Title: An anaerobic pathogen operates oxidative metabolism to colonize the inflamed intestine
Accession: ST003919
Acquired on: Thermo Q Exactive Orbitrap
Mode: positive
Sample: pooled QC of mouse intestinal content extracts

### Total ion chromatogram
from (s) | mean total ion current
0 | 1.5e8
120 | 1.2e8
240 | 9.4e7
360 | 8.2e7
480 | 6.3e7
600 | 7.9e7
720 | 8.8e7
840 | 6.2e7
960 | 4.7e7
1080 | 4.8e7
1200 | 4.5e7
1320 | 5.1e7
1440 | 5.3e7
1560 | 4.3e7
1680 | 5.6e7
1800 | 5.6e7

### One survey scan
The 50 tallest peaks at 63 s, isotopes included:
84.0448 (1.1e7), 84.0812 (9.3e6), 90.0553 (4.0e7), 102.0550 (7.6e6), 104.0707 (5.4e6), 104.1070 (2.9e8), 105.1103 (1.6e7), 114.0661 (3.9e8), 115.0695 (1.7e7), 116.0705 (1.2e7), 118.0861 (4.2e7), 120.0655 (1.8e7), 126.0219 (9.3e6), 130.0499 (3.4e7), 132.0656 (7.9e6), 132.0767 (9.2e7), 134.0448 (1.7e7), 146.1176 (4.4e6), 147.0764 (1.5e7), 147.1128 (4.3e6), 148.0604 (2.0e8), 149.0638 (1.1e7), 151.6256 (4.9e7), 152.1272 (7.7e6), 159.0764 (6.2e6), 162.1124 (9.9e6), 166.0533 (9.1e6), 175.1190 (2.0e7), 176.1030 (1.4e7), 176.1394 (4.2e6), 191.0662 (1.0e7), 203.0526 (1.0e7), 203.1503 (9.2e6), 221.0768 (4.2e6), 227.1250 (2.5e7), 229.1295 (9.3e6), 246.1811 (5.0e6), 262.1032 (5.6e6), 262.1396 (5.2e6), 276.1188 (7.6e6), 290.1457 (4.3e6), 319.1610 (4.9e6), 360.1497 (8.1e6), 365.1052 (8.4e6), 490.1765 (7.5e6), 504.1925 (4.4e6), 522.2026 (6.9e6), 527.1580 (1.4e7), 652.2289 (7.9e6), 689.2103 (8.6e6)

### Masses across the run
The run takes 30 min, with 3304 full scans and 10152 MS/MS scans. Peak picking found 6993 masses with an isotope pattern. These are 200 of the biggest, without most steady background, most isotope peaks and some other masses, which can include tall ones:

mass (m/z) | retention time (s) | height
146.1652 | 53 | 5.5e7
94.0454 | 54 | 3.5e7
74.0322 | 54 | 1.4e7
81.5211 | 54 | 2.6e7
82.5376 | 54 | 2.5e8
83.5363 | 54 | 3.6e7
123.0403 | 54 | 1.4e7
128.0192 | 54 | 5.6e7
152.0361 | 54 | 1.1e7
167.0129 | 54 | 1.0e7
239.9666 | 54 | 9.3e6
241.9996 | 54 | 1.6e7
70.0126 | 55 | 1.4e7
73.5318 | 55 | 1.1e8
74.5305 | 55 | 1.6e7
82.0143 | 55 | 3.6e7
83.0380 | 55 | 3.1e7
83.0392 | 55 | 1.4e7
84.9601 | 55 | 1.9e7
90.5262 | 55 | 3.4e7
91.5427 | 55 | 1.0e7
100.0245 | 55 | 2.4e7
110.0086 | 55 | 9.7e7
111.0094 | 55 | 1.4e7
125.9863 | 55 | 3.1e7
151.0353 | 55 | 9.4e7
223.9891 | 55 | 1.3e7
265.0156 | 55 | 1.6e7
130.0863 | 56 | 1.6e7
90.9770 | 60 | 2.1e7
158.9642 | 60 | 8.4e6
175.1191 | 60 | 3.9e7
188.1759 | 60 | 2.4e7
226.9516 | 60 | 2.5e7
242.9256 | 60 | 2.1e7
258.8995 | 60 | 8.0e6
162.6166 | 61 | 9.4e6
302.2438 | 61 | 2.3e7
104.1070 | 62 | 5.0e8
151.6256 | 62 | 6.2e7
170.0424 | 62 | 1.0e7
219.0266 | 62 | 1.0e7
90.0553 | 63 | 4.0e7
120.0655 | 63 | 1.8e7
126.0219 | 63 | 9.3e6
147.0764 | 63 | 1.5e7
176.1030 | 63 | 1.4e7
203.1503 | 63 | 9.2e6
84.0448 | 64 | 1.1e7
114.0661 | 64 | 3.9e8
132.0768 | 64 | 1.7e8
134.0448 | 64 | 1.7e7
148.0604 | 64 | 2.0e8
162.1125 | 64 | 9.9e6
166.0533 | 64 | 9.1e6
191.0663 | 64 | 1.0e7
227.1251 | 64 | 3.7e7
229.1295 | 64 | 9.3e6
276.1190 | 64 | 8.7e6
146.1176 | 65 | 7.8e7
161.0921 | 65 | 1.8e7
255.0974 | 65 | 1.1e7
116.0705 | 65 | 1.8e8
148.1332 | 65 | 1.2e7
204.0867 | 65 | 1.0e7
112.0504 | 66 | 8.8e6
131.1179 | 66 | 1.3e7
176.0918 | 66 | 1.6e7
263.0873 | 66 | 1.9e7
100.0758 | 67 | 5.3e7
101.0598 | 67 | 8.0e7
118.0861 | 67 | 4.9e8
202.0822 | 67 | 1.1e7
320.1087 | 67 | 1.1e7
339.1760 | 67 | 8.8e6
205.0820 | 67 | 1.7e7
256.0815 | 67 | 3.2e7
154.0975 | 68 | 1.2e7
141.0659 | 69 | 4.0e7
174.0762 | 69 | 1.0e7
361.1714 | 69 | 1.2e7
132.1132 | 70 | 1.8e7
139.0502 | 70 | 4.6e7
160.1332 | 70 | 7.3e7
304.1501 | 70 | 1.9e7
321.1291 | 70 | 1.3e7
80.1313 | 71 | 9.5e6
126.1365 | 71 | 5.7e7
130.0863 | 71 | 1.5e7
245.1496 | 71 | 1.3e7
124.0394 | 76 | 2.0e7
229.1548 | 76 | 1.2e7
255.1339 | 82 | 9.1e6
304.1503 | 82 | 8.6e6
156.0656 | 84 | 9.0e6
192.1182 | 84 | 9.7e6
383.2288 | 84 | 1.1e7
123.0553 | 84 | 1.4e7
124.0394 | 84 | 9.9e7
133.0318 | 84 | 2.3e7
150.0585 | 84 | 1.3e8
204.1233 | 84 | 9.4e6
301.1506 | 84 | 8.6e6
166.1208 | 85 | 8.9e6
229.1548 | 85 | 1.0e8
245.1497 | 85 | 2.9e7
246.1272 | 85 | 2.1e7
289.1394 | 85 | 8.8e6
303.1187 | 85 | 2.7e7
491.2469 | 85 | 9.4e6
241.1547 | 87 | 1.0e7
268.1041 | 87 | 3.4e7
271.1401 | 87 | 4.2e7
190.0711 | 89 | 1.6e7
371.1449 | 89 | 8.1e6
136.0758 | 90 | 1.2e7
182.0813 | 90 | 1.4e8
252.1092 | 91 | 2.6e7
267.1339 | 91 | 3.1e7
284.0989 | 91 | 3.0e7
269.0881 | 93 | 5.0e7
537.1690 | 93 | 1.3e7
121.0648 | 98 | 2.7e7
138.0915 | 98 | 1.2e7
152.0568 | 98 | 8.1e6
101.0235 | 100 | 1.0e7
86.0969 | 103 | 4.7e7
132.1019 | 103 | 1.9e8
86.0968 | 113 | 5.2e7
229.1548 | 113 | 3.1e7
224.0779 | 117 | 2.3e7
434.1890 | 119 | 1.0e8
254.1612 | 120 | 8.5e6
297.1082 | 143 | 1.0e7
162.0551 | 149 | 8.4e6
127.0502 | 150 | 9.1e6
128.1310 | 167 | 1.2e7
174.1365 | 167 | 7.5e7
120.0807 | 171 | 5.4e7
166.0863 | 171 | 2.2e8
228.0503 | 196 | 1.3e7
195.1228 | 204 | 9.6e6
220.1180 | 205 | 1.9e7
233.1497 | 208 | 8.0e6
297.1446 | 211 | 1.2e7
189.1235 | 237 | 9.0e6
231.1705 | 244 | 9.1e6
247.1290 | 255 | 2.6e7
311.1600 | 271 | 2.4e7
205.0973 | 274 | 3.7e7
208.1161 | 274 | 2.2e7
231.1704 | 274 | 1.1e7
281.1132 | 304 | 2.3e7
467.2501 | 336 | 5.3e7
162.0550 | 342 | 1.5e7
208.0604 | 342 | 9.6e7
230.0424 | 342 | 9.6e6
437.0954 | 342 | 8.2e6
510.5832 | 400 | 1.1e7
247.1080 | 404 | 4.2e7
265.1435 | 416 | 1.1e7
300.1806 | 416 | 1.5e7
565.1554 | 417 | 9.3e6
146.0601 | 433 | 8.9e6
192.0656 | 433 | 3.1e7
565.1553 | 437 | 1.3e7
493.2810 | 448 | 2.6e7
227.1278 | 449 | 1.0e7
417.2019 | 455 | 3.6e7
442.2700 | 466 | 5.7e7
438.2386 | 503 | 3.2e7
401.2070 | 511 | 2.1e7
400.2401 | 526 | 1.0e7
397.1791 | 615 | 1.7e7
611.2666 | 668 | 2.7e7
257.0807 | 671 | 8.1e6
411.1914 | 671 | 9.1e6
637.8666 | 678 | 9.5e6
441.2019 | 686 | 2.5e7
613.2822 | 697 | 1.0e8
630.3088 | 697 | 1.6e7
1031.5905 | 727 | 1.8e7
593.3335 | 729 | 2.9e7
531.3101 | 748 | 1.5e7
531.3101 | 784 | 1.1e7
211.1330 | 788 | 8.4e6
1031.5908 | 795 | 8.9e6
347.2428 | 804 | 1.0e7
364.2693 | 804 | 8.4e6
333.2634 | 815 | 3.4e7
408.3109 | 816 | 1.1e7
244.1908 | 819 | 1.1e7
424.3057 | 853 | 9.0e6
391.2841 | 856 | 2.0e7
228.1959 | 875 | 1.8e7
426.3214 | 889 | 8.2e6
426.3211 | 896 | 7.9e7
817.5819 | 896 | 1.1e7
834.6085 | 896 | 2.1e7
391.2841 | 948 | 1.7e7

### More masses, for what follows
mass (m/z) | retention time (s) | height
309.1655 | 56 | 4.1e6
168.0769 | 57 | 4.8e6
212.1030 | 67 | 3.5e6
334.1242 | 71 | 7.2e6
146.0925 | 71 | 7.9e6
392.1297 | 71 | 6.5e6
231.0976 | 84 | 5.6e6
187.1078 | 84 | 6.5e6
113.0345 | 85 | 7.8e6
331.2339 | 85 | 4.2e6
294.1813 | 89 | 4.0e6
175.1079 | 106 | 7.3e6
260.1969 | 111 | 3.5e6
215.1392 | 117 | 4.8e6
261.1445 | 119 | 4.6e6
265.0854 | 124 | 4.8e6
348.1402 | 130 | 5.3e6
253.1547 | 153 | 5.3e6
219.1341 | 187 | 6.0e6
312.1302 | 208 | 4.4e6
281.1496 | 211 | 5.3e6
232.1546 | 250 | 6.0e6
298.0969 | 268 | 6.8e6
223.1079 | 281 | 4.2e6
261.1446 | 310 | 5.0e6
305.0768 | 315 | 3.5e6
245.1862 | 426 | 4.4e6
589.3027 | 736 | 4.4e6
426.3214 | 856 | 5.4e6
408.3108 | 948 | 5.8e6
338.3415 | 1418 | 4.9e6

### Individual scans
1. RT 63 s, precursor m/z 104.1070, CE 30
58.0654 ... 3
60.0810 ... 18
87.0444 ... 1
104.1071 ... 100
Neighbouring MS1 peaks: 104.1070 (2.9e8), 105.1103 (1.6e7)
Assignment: Choline, C[N+](C)(C)CCO; C5H14NO, [M]+. No standard was run. (p = 0.93). Class: Organonitrogen compounds.
Peak formulas, by exact mass:
  104.1071 C5H14NO+ (precursor)
  60.0810 C3H10N+ protonated trimethylamine
  58.0654 C3H8N+ dimethyliminium
Structure candidates for C5H14NO [M]+, most likely first:
  Choline, C[N+](C)(C)CCO: 93%
  not listed: 7%

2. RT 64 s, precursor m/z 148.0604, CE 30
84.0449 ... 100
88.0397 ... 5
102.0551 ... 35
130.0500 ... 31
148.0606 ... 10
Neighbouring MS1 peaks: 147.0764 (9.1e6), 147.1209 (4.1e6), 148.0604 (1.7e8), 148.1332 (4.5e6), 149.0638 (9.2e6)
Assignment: Putatively glutamic acid (C5H9NO4, [M+H]+): NC(CCC(=O)O)C(=O)O No standard was run, so an isomer is possible. Class: Organic acids and derivatives / Carboxylic acids and derivatives.
Peak formulas, by exact mass:
  148.0606 C5H10NO4+ (precursor)
  130.0500 C5H8NO3+ loss of H2O
  102.0551 C4H8NO2+ loss of CH2O2
  84.0449 C4H6NO+ loss of CH2O2 + H2O

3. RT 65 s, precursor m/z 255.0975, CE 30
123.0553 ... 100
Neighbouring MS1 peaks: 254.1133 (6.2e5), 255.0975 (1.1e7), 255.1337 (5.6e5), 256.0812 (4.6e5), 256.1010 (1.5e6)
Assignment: C11H15N2O5, seen as [M]+. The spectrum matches Nicotinamide riboside, NC(=O)c1ccc[n+](C2OC(CO)C(O)C2O)c1 (MSI level 2). A positional isomer or stereoisomer could give the same spectrum. Belongs to Organic oxygen compounds / Organooxygen compounds.
Peak formulas, by exact mass:
  123.0553 C6H7N2O+ loss of C5H8O4

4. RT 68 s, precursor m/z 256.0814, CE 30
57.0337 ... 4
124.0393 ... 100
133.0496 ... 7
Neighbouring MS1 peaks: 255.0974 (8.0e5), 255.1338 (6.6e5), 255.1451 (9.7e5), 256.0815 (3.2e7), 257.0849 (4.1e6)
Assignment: Likely ribosylnicotinic acid, O=C([O-])c1ccc[n+](C2OC(CO)C(O)C2O)c1 (C11H14NO6, [M]+). (p = 0.83). Class: Organooxygen compounds.
Peak formulas, by exact mass:
  133.0496 C5H9O4+ (*C1OC(CO)C(O)C1O)
  124.0393 C6H6NO2+ (*[n+]1cccc(C(=O)[O-])c1)
  57.0337 C3H5O+ loss of C8H9NO5
Structure candidates for C11H13NO6 [M]+, most likely first:
  ribosylnicotinic acid, O=C([O-])c1ccc[n+](C2OC(CO)C(O)C2O)c1: 83%
  not listed: 17%

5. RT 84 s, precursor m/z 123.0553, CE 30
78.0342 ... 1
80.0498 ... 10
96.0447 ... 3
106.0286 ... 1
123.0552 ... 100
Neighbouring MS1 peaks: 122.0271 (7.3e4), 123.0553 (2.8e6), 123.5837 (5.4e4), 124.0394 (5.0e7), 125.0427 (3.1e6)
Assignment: Likely Nicotinamide, NC(=O)c1cccnc1 (C6H6N2O, [M+H]+). (p = 0.90). Class: Pyridines and derivatives.
Peak formulas, by exact mass:
  123.0552 C6H7N2O+ (precursor)
  106.0286 C6H4NO+ loss of NH3
  96.0447 C5H6NO+ loss of HCN
  80.0498 C5H6N+ loss of HNCO
  78.0342 C5H4N+ loss of CH3NO
Structure candidates for C6H6N2O [M+H]+, most likely first:
  Nicotinamide, NC(=O)c1cccnc1: 90%
  not listed: 10%

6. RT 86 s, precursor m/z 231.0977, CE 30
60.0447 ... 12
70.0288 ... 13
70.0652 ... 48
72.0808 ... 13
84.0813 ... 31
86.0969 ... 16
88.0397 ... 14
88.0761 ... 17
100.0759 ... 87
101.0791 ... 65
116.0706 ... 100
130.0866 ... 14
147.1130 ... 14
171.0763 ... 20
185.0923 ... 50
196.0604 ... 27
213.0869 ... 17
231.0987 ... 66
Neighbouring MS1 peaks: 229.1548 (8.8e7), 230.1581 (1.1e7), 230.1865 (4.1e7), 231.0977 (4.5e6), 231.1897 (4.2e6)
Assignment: Tentatively Aspartyl-proline, NC(CC(=O)O)C(=O)N1CCCC1C(=O)O or a related isomer (C9H14N2O5, [M+H]+). (p = 0.60) Class: Carboxylic acids and derivatives. The spectrum may be mixed.
Peak formulas, by exact mass:
  231.0987 C9H15N2O5+ (precursor)
  213.0869 C9H13N2O4+ loss of H2O
  196.0604 C9H10NO4+ loss of H2O + NH3
  185.0923 C8H13N2O3+ loss of CH2O2
  171.0763 C7H11N2O3+ loss of C2H4O2
  147.1130 C6H15N2O2+ loss of C3O3
  130.0866 C6H12NO2+ loss of C3H3NO3
  116.0706 C5H10NO2+ loss of C4H5NO3
  100.0759 C5H10NO+ loss of C4H5NO4
  88.0761 C4H10NO+ loss of C5H5NO4
  88.0397 C3H6NO2+ loss of C6H9NO3
  86.0969 C5H12N+ loss of C4H3NO5
  84.0813 C5H10N+ loss of C4H5NO5
  72.0808 C4H10N+ loss of C5H5NO5
  70.0652 C4H8N+ loss of C5H7NO5
  70.0288 C3H4NO+ loss of C6H11NO4
  60.0447 C2H6NO+ loss of C7H9NO4

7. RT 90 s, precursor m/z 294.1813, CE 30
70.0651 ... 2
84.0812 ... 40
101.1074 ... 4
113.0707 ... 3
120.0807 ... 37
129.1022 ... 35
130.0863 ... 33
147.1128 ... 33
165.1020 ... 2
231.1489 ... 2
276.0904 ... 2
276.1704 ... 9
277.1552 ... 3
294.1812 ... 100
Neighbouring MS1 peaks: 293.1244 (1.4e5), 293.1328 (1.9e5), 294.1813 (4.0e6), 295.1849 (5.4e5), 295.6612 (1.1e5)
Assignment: Likely phenylalanyllysine, NCCCCC(NC(=O)C(N)Cc1ccccc1)C(=O)O or a close isomer (C15H23N3O3, [M+H]+). (p = 0.73). Class: Carboxylic acids and derivatives.
Peak formulas, by exact mass:
  294.1812 C15H24N3O3+ (precursor)
  277.1552 C15H21N2O3+ loss of NH3
  276.1704 C15H22N3O2+ loss of H2O
  231.1489 C14H19N2O+ loss of CH5NO2
  165.1020 C9H13N2O+ loss of C6H11NO2
  147.1128 C6H15N2O2+ loss of C9H9NO
  130.0863 C6H12NO2+ loss of C9H12N2O
  129.1022 C6H13N2O+ loss of C9H11NO2
  120.0807 C8H10N+ loss of C7H14N2O3
  113.0707 C5H9N2O+ loss of C10H15NO2
  101.1074 C5H13N2+ loss of C10H11NO3
  84.0812 C5H10N+
  70.0651 C4H8N+

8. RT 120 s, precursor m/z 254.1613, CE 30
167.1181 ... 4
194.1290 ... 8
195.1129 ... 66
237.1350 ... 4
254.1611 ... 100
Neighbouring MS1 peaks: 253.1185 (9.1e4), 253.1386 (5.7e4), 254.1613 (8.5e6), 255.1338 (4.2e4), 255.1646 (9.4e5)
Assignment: Tentatively Verpacamide A, NC(N)=NCCCC1NC(=O)C2CCCN2C1=O or a related isomer (C11H19N5O2, [M+H]+). (p = 0.60). Class: Carboxylic acids and derivatives.
Peak formulas, by exact mass:
  254.1611 C11H20N5O2+ (precursor)
  237.1350 C11H17N4O2+ loss of NH3
  195.1129 C10H15N2O2+ loss of CH5N3
  194.1290 C10H16N3O+ loss of CH4N2O
  167.1181 C9H15N2O+ loss of C2H5N3O

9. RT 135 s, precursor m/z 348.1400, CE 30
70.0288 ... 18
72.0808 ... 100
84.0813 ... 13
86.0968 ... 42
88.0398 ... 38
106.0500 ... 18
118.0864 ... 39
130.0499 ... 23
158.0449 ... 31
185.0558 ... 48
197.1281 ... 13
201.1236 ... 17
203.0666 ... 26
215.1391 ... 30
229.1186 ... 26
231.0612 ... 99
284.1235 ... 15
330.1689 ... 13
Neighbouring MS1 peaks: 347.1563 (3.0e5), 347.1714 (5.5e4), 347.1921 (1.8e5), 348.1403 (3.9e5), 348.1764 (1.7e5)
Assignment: Tentatively Asp-Asp-Val, CC(C)C(NC(=O)C(CC(=O)O)NC(=O)C(N)CC(=O)O)C(=O)O or a related isomer (C13H21N3O8, [M+H]+). (p = 0.52).
Peak formulas, by exact mass:
  284.1235 C12H18N3O5+ loss of CH2O2 + H2O
  231.0612 C8H11N2O6+ loss of C5H11NO2
  229.1186 C10H17N2O4+ loss of C3H5NO4
  215.1391 C10H19N2O3+ loss of C3H3NO5
  203.0666 C7H11N2O5+ loss of C6H11NO3
  201.1236 C9H17N2O3+ loss of C4H5NO5
  197.1281 C10H17N2O2+ loss of C3H5NO6
  185.0558 C7H9N2O4+ loss of C6H13NO4
  158.0449 C6H8NO4+ loss of C7H14N2O4
  130.0499 C5H8NO3+
  118.0864 C5H12NO2+
  106.0500 C3H8NO3+
  88.0398 C3H6NO2+
  86.0968 C5H12N+
  84.0813 C5H10N+
  72.0808 C4H10N+
  70.0288 C3H4NO+
Structure candidates for C13H21N3O8 [M+H]+, most likely first:
  Asp-Asp-Val, CC(C)C(NC(=O)C(CC(=O)O)NC(=O)C(N)CC(=O)O)C(=O)O: 42%
  not listed: 58%

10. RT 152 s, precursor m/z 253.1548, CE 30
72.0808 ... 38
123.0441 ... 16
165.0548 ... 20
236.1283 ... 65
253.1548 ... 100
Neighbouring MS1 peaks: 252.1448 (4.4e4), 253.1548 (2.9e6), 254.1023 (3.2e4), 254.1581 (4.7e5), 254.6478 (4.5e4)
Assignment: Likely N-(4-aminobutyl)-3-(3,4-dihydroxyphenyl)propanimidic acid, NCCCCNC(=O)CCc1ccc(O)c(O)c1 (C13H20N2O3, [M+H]+). (p = 0.77). Class: Phenols.
Peak formulas, by exact mass:
  253.1548 C13H21N2O3+ (precursor)
  236.1283 C13H18NO3+ loss of NH3
  165.0548 C9H9O3+ (*C(=O)CCc1ccc(O)c(O)c1)
  123.0441 C7H7O2+ (*Cc1ccc(O)c(O)c1)
  72.0808 C4H10N+ (*CCCCN)
Structure candidates for C13H20N2O3 [M+H]+, most likely first:
  N-(4-aminobutyl)-3-(3,4-dihydroxyphenyl)propanimidic acid, NCCCCNC(=O)CCc1ccc(O)c(O)c1: 77%
  not listed: 23%

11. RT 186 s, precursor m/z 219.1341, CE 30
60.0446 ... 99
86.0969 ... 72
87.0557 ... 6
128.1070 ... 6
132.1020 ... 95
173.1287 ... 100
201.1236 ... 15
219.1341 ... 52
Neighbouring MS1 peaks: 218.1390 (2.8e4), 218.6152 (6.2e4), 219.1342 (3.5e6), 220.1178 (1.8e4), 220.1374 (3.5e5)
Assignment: Level 2: Serylleucine | C9H18N2O4 | [M+H]+ | CC(C)CC(NC(=O)C(N)CO)C(=O)O Stereochemistry is not determined. Belongs to Organic acids and derivatives / Carboxylic acids and derivatives.
Peak formulas, by exact mass:
  219.1341 C9H19N2O4+ (precursor)
  201.1236 C9H17N2O3+ loss of H2O
  173.1287 C8H17N2O2+ loss of CH2O2
  132.1020 C6H14NO2+ loss of C3H5NO2
  128.1070 C7H14NO+ loss of C2H5NO3
  87.0557 C3H7N2O+ loss of C6H12O3
  86.0969 C5H12N+ loss of C4H7NO4
  60.0446 C2H6NO+ loss of C7H13NO3

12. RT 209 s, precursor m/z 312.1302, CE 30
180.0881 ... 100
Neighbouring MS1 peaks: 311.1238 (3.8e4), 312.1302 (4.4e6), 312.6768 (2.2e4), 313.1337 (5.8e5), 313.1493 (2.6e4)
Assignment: Likely N2,N2-Dimethylguanosine, CN(C)c1nc2c(ncn2C2OC(CO)C(O)C2O)c(=O)[nH]1 or a close isomer (C12H17N5O5, [M+H]+). (p = 0.70). Class: Purine nucleosides. A better scan would help confirm this.
Peak formulas, by exact mass:
  180.0881 C7H10N5O+ loss of C5H8O4
Structure candidates for C12H17N5O5 [M+H]+, most likely first:
  N2,N2-Dimethylguanosine, CN(C)c1nc2c(ncn2C2OC(CO)C(O)C2O)c(=O)[nH]1: 34%
  not listed: 66%

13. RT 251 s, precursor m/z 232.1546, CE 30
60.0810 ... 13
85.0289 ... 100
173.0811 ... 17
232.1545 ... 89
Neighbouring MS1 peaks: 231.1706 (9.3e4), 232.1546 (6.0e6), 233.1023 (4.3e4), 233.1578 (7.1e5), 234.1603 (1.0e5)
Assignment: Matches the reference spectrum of CAR 4:0: C11H22NO4, ion [M]+. Branching and the place of the chain on the backbone are not determined. Compound class: acylcarnitine.
Peak formulas, by exact mass:
  232.1545 C11H22NO4+ (precursor)
  173.0811 C8H13O4+ loss of C3H9N
  85.0289 C4H5O2+ loss of C7H17NO2
  60.0810 C3H10N+ loss of C8H12O4

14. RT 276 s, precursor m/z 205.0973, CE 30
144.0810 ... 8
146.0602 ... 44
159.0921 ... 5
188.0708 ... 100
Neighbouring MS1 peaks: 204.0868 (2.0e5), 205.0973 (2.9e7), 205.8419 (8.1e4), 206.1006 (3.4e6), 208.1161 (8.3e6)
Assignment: Neutral formula C11H12N2O2 ([M+H]+); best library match Tryptophan, SMILES NC(Cc1c[nH]c2ccccc12)C(=O)O. The spectrum does not separate it from O=C(O)CNCc1c[nH]c2ccccc12. (Organoheterocyclic compounds > Indoles and derivatives).
Peak formulas, by exact mass:
  188.0708 C11H10NO2+ loss of NH3
  159.0921 C10H11N2+ loss of CH2O2
  146.0602 C9H8NO+ loss of C2H5NO
  144.0810 C10H10N+ loss of CH3NO2

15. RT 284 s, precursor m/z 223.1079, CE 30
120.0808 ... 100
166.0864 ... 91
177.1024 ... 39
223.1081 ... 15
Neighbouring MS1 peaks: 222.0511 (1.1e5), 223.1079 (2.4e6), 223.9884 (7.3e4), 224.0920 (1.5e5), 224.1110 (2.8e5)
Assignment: Glycyl-L-phenylalanine, C11H14N2O3, [M+H]+, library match (level 2). SMILES C(=O)(CN)NC(Cc1ccccc1)C(=O)O. Belongs to Organic acids and derivatives > Carboxylic acids and derivatives.
Peak formulas, by exact mass:
  223.1081 C11H15N2O3+ (precursor)
  177.1024 C10H13N2O+ loss of CH2O2
  166.0864 C9H12NO2+ (*NC(Cc1ccccc1)C(=O)O)
  120.0808 C8H10N+ phenylalanine immonium

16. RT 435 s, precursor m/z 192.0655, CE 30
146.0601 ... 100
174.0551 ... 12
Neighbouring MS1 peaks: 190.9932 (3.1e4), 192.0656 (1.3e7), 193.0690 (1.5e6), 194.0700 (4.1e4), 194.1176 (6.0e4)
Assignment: Tentatively (2-oxo-2,3-dihydro-1H-indol-3-yl)acetic acid, O=C(O)CC1C(O)=Nc2ccccc21 (C10H9NO3, [M+H]+). (p = 0.52). Class: Indoles and derivatives.
Peak formulas, by exact mass:
  174.0551 C10H8NO2+ loss of H2O
  146.0601 C9H8NO+ loss of CH2O2
Structure candidates for C10H9NO3 [M+H]+, most likely first:
  (2-oxo-2,3-dihydro-1H-indol-3-yl)acetic acid, O=C(O)CC1C(O)=Nc2ccccc21: 52%
  5-hydroxyindole-3-acetic acid, O=C(O)Cc1c[nH]c2ccc(O)cc12: 3%
  not listed: 45%

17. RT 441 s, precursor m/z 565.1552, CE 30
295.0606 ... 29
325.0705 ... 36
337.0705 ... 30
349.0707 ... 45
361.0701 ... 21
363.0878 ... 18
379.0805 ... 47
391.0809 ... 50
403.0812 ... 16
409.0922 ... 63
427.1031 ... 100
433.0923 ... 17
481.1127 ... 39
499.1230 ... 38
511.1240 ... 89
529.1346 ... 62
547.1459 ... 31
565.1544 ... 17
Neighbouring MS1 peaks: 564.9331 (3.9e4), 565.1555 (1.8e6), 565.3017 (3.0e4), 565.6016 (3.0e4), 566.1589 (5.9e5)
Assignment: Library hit: Isoschaftoside; C26H28O14; [M+H]+; c12c(O)c(C3OCC(O)C(O)C3O)c(O)c(C3OC(CO)C(O)C(O)C3O)c1oc(-c1ccc(O)cc1)cc2=O. Ambiguous: Schaftoside (O=c1cc(-c2ccc(O)cc2)oc2c(C3OCC(O)C(O)C3O)c(O)c(C3OC(CO)C(O)C(O)C3O)c(O)c12) fits too. Belongs to Phenylpropanoids and polyketides / Flavonoids.
Peak formulas, by exact mass:
  565.1544 C26H29O14+ (precursor)
  547.1459 C26H27O13+ loss of H2O
  529.1346 C26H25O12+ loss of 2 H2O
  511.1240 C26H23O11+ loss of 3 H2O
  499.1230 C25H23O11+
  481.1127 C25H21O10+
  433.0923 C24H17O8+
  427.1031 C22H19O9+ loss of C4H10O5
  403.0812 C23H15O7+
  337.0705 C19H13O6+
  325.0705 C18H13O6+
  295.0606 C17H11O5+

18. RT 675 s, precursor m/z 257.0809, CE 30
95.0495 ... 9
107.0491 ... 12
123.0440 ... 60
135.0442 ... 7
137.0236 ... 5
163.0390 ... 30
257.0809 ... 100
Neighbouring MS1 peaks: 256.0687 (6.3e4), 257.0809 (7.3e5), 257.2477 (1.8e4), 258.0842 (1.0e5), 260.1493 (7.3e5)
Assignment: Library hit: Dihydrodaidzein; C15H12O4; [M+H]+; O=C1c2ccc(O)cc2OCC1c1ccc(O)cc1. A positional isomer or stereoisomer could give the same spectrum. Belongs to Isoflavonoids.
Peak formulas, by exact mass:
  257.0809 C15H13O4+ (precursor)
  163.0390 C9H7O3+ (*C1COc2cc(O)ccc2C1=O)
  137.0236 C7H5O3+ loss of C8H8O
  135.0442 C8H7O2+ loss of C7H6O2
  123.0440 C7H7O2+ loss of C8H6O2
  107.0491 C7H7O+ loss of C8H6O3
  95.0495 C6H7O+ (*c1ccc(O)cc1)

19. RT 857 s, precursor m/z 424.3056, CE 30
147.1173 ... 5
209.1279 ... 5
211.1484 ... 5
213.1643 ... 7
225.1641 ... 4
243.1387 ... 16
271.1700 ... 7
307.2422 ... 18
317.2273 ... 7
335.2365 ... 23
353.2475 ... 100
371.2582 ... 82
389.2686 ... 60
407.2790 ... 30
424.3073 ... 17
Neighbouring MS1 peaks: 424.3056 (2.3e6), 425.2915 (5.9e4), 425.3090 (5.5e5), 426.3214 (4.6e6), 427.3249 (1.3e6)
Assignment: Likely 3-alpha-7-beta-12-keto, CC(CCC(=O)O)C1CCC2C3C(O)CC4CC(O)CCC4(C)C3CC(=O)C12C or a close isomer (C24H38O5, [M+NH4]+). (p = 0.80). Class: Steroids and steroid derivatives.
Peak formulas, by exact mass:
  424.3073 C24H42NO5+ (precursor)
  407.2790 C24H39O5+ loss of NH3
  389.2686 C24H37O4+ loss of H2O + NH3
  371.2582 C24H35O3+ loss of 2 H2O + NH3
  353.2475 C24H33O2+
  335.2365 C24H31O+
  307.2422 C23H31+
  225.1641 C17H21+
  213.1643 C16H21+
  211.1484 C16H19+
  147.1173 C11H15+
Structure candidates for C24H38O5 [M+NH4]+, most likely first:
  3-alpha-7-beta-12-keto, CC(CCC(=O)O)C1CCC2C3C(O)CC4CC(O)CCC4(C)C3CC(=O)C12C: 44%
  CC(CCC(=O)O)C1CCC2C3C(=O)C(O)C4CC(O)CCC4(C)C3CCC12C: 5%
  3alpha,12beta-Dihydroxy-11-oxo-5beta-cholan-24-oic Acid, CC(CCC(=O)O)C1CCC2C3CCC4CC(O)CCC4(C)C3C(=O)C(O)C12C: 4%
  CC(CCC(=O)O)C1CCC2C3OC(=O)CC4CC(O)CCC4(C)C3CCC12C: 3%
  CC(CCC(=O)O)C1CC(=O)C2C3CCC4CC(O)CCC4(C)C3CC(O)C12C: 3%
  not listed: 41%

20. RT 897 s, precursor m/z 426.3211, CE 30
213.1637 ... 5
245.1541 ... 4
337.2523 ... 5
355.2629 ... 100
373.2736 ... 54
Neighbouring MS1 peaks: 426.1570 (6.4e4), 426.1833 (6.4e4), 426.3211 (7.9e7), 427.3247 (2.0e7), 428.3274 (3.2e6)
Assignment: Putatively cholic acid (C24H40O5, [M+NH4]+): CC(CCC(=O)O)C1CCC2C3C(O)CC4CC(O)CCC4(C)C3CC(O)C12C Isomers are not excluded. (Steroids and steroid derivatives).
Peak formulas, by exact mass:
  373.2736 C24H37O3+ loss of 2 H2O + NH3
  355.2629 C24H35O2+
  337.2523 C24H33O+
  213.1637 C16H21+

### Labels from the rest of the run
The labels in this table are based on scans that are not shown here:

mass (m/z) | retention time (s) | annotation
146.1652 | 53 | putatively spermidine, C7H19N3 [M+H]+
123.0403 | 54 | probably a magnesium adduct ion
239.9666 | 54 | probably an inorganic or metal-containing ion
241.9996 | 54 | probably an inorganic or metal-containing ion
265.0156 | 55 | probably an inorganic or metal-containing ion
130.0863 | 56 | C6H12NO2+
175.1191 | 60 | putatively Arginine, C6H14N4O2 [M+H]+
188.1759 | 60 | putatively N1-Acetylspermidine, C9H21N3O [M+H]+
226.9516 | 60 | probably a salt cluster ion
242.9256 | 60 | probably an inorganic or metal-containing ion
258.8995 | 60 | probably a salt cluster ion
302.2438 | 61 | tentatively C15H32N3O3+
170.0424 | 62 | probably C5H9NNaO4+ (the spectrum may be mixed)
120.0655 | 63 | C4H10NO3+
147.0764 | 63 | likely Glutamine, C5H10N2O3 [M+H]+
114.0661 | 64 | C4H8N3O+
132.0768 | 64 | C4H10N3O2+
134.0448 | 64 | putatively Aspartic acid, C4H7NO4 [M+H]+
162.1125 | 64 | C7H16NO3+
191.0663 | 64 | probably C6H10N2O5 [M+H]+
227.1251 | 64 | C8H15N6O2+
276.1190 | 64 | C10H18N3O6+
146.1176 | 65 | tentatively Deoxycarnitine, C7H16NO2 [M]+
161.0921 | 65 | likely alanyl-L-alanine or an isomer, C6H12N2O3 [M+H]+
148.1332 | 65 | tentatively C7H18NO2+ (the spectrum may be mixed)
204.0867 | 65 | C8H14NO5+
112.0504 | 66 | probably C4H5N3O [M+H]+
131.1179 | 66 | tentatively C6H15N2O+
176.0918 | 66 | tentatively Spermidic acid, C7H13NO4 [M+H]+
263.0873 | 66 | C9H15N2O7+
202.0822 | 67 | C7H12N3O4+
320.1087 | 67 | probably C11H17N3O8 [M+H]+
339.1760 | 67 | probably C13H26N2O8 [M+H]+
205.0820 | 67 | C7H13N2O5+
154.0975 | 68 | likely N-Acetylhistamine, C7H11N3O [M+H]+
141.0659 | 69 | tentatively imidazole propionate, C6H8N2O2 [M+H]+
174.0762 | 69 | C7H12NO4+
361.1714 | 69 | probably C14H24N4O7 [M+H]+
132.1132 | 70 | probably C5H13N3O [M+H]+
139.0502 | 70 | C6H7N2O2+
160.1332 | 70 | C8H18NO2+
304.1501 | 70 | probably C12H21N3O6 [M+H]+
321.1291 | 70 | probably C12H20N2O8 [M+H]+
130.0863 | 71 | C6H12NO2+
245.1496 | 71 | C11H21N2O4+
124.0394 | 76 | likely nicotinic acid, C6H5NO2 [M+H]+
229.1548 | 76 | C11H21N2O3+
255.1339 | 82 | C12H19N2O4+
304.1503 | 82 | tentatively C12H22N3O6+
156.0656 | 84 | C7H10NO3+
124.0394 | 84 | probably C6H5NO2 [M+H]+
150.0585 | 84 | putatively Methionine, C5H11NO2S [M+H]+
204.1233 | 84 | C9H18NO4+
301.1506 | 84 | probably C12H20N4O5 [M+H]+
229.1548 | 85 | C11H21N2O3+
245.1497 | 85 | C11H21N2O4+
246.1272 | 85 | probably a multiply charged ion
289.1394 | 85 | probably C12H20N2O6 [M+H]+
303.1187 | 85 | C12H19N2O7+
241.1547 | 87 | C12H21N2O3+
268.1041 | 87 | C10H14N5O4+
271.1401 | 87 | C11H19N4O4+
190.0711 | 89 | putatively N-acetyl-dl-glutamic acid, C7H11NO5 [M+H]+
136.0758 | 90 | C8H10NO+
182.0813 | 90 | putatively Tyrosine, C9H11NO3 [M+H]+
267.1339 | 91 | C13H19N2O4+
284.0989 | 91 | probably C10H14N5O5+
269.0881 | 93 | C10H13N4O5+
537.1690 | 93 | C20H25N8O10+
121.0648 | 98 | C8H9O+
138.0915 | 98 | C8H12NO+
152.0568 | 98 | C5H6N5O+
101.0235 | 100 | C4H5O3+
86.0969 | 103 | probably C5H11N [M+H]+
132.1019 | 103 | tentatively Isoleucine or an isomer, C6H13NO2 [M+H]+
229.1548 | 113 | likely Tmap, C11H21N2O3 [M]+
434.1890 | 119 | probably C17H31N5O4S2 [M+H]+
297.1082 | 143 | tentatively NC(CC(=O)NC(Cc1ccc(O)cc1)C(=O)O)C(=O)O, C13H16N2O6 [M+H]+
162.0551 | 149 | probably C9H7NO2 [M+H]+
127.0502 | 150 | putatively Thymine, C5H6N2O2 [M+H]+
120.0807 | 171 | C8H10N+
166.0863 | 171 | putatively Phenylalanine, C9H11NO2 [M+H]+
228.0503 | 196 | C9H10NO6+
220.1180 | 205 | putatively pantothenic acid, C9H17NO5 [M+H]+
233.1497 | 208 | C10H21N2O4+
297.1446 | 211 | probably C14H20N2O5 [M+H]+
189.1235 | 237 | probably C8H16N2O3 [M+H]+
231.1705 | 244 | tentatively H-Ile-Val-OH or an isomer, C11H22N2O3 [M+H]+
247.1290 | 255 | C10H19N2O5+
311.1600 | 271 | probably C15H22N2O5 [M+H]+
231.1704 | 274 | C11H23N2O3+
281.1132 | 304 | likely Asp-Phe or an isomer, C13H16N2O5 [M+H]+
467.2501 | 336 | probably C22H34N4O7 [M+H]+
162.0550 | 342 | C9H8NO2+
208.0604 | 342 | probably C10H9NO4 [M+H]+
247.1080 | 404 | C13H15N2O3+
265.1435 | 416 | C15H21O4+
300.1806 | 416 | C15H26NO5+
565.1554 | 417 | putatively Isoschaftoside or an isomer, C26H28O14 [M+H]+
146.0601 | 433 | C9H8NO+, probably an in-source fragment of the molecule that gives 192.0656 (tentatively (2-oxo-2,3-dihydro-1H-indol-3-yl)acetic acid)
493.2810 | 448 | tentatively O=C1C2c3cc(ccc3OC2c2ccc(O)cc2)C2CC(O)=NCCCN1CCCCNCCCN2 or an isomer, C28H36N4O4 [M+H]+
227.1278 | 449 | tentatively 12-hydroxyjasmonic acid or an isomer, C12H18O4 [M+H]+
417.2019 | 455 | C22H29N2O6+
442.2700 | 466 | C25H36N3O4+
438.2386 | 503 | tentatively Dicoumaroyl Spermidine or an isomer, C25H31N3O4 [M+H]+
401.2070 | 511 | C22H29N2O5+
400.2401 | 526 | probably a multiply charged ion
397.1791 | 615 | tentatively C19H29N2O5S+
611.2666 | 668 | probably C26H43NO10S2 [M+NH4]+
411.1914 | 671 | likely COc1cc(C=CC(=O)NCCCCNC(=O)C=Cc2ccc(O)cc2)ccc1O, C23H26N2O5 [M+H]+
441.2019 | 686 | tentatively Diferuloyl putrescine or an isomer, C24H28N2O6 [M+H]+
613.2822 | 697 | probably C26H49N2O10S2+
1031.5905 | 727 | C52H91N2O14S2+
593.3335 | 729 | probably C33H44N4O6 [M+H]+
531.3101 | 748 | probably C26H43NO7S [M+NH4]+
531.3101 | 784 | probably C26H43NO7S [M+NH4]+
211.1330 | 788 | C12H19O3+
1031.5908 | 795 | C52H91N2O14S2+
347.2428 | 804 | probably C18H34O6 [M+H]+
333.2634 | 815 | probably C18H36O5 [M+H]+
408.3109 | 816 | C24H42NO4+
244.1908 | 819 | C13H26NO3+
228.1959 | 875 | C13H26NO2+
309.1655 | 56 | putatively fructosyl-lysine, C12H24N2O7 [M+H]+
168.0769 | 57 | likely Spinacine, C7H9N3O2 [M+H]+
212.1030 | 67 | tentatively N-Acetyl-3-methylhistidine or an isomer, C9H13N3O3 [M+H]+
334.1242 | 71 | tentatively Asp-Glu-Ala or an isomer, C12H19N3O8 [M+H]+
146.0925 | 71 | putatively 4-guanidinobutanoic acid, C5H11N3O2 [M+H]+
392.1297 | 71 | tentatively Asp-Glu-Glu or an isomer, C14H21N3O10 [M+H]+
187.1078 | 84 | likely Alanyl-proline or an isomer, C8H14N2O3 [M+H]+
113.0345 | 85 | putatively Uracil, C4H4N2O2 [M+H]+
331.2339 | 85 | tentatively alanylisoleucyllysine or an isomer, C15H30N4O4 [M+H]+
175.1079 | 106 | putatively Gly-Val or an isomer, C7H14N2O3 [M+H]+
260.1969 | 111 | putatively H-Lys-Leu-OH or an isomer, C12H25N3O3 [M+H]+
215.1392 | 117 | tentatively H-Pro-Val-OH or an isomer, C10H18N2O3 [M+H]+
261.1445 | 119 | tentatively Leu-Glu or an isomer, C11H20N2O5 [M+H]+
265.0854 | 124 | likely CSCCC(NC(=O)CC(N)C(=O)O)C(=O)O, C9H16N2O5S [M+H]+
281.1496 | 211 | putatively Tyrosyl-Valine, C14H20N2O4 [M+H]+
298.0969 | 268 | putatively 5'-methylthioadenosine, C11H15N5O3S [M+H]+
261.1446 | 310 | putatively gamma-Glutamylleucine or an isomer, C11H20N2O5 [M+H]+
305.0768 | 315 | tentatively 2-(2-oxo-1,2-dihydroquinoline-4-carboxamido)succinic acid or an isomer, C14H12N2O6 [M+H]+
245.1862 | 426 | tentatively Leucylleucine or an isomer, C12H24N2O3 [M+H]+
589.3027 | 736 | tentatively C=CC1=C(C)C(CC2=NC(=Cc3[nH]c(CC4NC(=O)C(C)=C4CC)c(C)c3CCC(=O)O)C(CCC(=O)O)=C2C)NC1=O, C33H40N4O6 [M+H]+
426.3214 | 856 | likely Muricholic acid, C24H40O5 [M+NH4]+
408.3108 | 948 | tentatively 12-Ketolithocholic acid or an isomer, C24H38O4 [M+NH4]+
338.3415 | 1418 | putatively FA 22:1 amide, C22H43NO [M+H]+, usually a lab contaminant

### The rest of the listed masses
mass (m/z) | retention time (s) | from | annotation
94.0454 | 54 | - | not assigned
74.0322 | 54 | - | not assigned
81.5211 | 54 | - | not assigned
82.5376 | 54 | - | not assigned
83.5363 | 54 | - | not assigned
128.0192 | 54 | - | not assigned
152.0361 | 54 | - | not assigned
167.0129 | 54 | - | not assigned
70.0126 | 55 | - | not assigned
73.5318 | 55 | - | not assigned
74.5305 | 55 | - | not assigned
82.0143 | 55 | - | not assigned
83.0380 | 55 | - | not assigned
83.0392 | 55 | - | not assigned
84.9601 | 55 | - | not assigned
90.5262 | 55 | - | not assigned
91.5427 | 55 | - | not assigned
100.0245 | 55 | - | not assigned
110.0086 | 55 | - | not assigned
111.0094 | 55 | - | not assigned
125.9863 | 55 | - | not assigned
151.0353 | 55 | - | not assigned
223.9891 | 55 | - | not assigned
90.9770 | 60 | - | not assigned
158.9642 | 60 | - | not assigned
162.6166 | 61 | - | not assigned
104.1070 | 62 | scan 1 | Choline, C5H14NO [M]+
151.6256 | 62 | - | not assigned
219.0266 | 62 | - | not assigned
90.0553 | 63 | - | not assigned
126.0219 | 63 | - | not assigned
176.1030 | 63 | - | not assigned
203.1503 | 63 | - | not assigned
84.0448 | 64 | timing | probably an in-source fragment of the molecule that gives 148.0604 (putatively glutamic acid)
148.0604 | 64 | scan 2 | putatively glutamic acid, C5H9NO4 [M+H]+
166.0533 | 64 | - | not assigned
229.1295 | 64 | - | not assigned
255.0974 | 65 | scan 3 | putatively Nicotinamide riboside, C11H15N2O5 [M]+
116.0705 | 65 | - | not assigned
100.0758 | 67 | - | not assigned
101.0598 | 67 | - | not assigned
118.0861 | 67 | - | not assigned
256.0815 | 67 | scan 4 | likely ribosylnicotinic acid, C11H14NO6 [M]+
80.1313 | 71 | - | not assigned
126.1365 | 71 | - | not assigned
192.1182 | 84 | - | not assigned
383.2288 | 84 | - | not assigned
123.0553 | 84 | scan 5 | likely Nicotinamide, C6H6N2O [M+H]+
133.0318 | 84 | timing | probably [M+H-NH3]+ of the molecule that gives 150.0585 (putatively Methionine)
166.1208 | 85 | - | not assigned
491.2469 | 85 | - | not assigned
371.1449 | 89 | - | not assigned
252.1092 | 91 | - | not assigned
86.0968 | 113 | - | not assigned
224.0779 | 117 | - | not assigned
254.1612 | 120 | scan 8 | tentatively Verpacamide A or an isomer, C11H19N5O2 [M+H]+
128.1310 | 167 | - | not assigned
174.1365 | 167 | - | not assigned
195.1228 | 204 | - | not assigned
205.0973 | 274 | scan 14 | putatively Tryptophan or an isomer, C11H12N2O2 [M+H]+
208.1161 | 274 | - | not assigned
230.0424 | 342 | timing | probably [M+Na]+ of the molecule that gives 208.0604 (C10H9NO4)
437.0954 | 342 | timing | probably [2M+Na]+ of the molecule that gives 208.0604 (C10H9NO4)
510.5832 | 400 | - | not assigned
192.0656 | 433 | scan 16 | tentatively (2-oxo-2,3-dihydro-1H-indol-3-yl)acetic acid, C10H9NO3 [M+H]+
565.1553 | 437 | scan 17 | putatively Isoschaftoside or an isomer, C26H28O14 [M+H]+
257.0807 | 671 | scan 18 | putatively Dihydrodaidzein, C15H12O4 [M+H]+
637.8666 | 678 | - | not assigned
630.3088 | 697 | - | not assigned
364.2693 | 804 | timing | probably [M+NH4]+ of the molecule that gives 347.2428 (C18H34O6)
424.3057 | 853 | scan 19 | likely 3-alpha-7-beta-12-keto or an isomer, C24H38O5 [M+NH4]+
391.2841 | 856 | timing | probably [M+H-H2O]+ of the molecule that gives 426.3214 (likely Muricholic acid)
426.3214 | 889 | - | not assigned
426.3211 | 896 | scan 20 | putatively cholic acid, C24H40O5 [M+NH4]+
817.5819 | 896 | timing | probably [2M+H]+ of the molecule that gives 426.3211 (putatively cholic acid)
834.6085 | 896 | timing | probably [2M+NH4]+ of the molecule that gives 426.3211 (putatively cholic acid)
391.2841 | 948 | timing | probably [M+H]+ of the molecule that gives 408.3108 (tentatively 12-Ketolithocholic acid or an isomer)
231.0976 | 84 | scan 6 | tentatively Aspartyl-proline or an isomer, C9H14N2O5 [M+H]+ (the spectrum may be mixed)
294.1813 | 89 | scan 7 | likely phenylalanyllysine or an isomer, C15H23N3O3 [M+H]+
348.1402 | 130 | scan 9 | tentatively Asp-Asp-Val or an isomer, C13H21N3O8 [M+H]+
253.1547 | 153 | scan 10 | likely N-(4-aminobutyl)-3-(3,4-dihydroxyphenyl)propanimidic acid, C13H20N2O3 [M+H]+
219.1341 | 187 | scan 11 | putatively Serylleucine or an isomer, C9H18N2O4 [M+H]+
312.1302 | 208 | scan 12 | likely N2,N2-Dimethylguanosine or an isomer, C12H17N5O5 [M+H]+
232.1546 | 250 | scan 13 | putatively CAR 4:0, C11H22NO4 [M]+
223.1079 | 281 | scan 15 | putatively Glycyl-L-phenylalanine, C11H14N2O3 [M+H]+

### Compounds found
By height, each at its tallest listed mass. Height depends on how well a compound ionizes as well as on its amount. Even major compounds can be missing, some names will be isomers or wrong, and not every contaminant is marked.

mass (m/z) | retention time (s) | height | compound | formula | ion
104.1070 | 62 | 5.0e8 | Choline | C5H14NO | [M]+
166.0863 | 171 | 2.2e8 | putatively Phenylalanine | C9H11NO2 | [M+H]+
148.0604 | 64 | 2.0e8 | putatively glutamic acid | C5H9NO4 | [M+H]+
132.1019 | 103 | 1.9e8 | tentatively Isoleucine or an isomer | C6H13NO2 | [M+H]+
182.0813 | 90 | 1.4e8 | putatively Tyrosine | C9H11NO3 | [M+H]+
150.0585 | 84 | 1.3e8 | putatively Methionine | C5H11NO2S | [M+H]+
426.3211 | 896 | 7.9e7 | putatively cholic acid | C24H40O5 | [M+NH4]+
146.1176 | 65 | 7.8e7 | tentatively Deoxycarnitine | C7H16NO2 | [M]+
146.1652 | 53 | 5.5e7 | putatively spermidine | C7H19N3 | [M+H]+
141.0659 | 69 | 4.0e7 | tentatively imidazole propionate | C6H8N2O2 | [M+H]+
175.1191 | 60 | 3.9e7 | putatively Arginine | C6H14N4O2 | [M+H]+
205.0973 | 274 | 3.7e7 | putatively Tryptophan or an isomer | C11H12N2O2 | [M+H]+
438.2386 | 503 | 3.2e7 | tentatively Dicoumaroyl Spermidine or an isomer | C25H31N3O4 | [M+H]+
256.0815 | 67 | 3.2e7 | likely ribosylnicotinic acid | C11H14NO6 | [M]+
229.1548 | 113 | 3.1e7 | likely Tmap | C11H21N2O3 | [M]+
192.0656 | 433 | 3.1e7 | tentatively (2-oxo-2,3-dihydro-1H-indol-3-yl)acetic acid | C10H9NO3 | [M+H]+
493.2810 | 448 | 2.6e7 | tentatively O=C1C2c3cc(ccc3OC2c2ccc(O)cc2)C2CC(O)=NCCCN1CCCCNCCCN2 or an isomer | C28H36N4O4 | [M+H]+
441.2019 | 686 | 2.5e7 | tentatively Diferuloyl putrescine or an isomer | C24H28N2O6 | [M+H]+
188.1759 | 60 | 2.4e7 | putatively N1-Acetylspermidine | C9H21N3O | [M+H]+
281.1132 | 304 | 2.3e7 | likely Asp-Phe or an isomer | C13H16N2O5 | [M+H]+
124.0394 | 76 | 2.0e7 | likely nicotinic acid | C6H5NO2 | [M+H]+
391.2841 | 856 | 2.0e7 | likely Muricholic acid | C24H40O5 | probably [M+H-H2O]+
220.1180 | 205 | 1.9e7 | putatively pantothenic acid | C9H17NO5 | [M+H]+
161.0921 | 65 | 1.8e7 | likely alanyl-L-alanine or an isomer | C6H12N2O3 | [M+H]+
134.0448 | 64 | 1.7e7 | putatively Aspartic acid | C4H7NO4 | [M+H]+
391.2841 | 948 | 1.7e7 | tentatively 12-Ketolithocholic acid or an isomer | C24H38O4 | probably [M+H]+
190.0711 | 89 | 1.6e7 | putatively N-acetyl-dl-glutamic acid | C7H11NO5 | [M+H]+
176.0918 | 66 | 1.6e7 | tentatively Spermidic acid | C7H13NO4 | [M+H]+
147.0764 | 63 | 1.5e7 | likely Glutamine | C5H10N2O3 | [M+H]+
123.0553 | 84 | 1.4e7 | likely Nicotinamide | C6H6N2O | [M+H]+
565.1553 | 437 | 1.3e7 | putatively Isoschaftoside or an isomer | C26H28O14 | [M+H]+
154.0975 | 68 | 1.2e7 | likely N-Acetylhistamine | C7H11N3O | [M+H]+
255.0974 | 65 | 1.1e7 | putatively Nicotinamide riboside | C11H15N2O5 | [M]+
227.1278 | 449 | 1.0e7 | tentatively 12-hydroxyjasmonic acid or an isomer | C12H18O4 | [M+H]+
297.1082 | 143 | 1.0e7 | tentatively NC(CC(=O)NC(Cc1ccc(O)cc1)C(=O)O)C(=O)O | C13H16N2O6 | [M+H]+
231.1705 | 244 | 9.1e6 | tentatively H-Ile-Val-OH or an isomer | C11H22N2O3 | [M+H]+
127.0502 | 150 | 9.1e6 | putatively Thymine | C5H6N2O2 | [M+H]+
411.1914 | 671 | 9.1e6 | likely COc1cc(C=CC(=O)NCCCCNC(=O)C=Cc2ccc(O)cc2)ccc1O | C23H26N2O5 | [M+H]+
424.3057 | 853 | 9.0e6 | likely 3-alpha-7-beta-12-keto or an isomer | C24H38O5 | [M+NH4]+
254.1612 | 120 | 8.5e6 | tentatively Verpacamide A or an isomer | C11H19N5O2 | [M+H]+
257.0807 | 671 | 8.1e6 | putatively Dihydrodaidzein | C15H12O4 | [M+H]+
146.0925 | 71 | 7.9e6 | putatively 4-guanidinobutanoic acid | C5H11N3O2 | [M+H]+
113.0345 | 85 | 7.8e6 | putatively Uracil | C4H4N2O2 | [M+H]+
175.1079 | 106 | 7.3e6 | putatively Gly-Val or an isomer | C7H14N2O3 | [M+H]+
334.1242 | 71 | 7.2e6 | tentatively Asp-Glu-Ala or an isomer | C12H19N3O8 | [M+H]+
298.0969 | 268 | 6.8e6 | putatively 5'-methylthioadenosine | C11H15N5O3S | [M+H]+
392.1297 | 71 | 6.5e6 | tentatively Asp-Glu-Glu or an isomer | C14H21N3O10 | [M+H]+
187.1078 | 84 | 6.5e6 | likely Alanyl-proline or an isomer | C8H14N2O3 | [M+H]+
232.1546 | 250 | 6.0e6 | putatively CAR 4:0 | C11H22NO4 | [M]+
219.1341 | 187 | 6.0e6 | putatively Serylleucine or an isomer | C9H18N2O4 | [M+H]+
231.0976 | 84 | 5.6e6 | tentatively Aspartyl-proline or an isomer (the spectrum may be mixed) | C9H14N2O5 | [M+H]+
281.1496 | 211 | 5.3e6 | putatively Tyrosyl-Valine | C14H20N2O4 | [M+H]+
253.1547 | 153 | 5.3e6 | likely N-(4-aminobutyl)-3-(3,4-dihydroxyphenyl)propanimidic acid | C13H20N2O3 | [M+H]+
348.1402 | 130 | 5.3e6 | tentatively Asp-Asp-Val or an isomer | C13H21N3O8 | [M+H]+
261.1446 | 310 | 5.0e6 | putatively gamma-Glutamylleucine or an isomer | C11H20N2O5 | [M+H]+
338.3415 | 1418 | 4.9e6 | putatively FA 22:1 amide, usually a lab contaminant | C22H43NO | [M+H]+
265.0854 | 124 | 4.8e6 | likely CSCCC(NC(=O)CC(N)C(=O)O)C(=O)O | C9H16N2O5S | [M+H]+
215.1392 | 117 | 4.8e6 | tentatively H-Pro-Val-OH or an isomer | C10H18N2O3 | [M+H]+
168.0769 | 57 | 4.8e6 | likely Spinacine | C7H9N3O2 | [M+H]+
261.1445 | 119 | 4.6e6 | tentatively Leu-Glu or an isomer | C11H20N2O5 | [M+H]+
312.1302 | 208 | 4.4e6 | likely N2,N2-Dimethylguanosine or an isomer | C12H17N5O5 | [M+H]+
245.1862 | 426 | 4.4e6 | tentatively Leucylleucine or an isomer | C12H24N2O3 | [M+H]+
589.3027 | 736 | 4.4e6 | tentatively C=CC1=C(C)C(CC2=NC(=Cc3[nH]c(CC4NC(=O)C(C)=C4CC)c(C)c3CCC(=O)O)C(CCC(=O)O)=C2C)NC1=O | C33H40N4O6 | [M+H]+
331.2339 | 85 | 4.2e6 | tentatively alanylisoleucyllysine or an isomer | C15H30N4O4 | [M+H]+
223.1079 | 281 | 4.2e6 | putatively Glycyl-L-phenylalanine | C11H14N2O3 | [M+H]+
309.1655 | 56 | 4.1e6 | putatively fructosyl-lysine | C12H24N2O7 | [M+H]+
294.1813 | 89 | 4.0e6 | likely phenylalanyllysine or an isomer | C15H23N3O3 | [M+H]+
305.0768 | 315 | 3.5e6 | tentatively 2-(2-oxo-1,2-dihydroquinoline-4-carboxamido)succinic acid or an isomer | C14H12N2O6 | [M+H]+
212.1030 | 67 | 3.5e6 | tentatively N-Acetyl-3-methylhistidine or an isomer | C9H13N3O3 | [M+H]+
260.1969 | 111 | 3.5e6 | putatively H-Lys-Leu-OH or an isomer | C12H25N3O3 | [M+H]+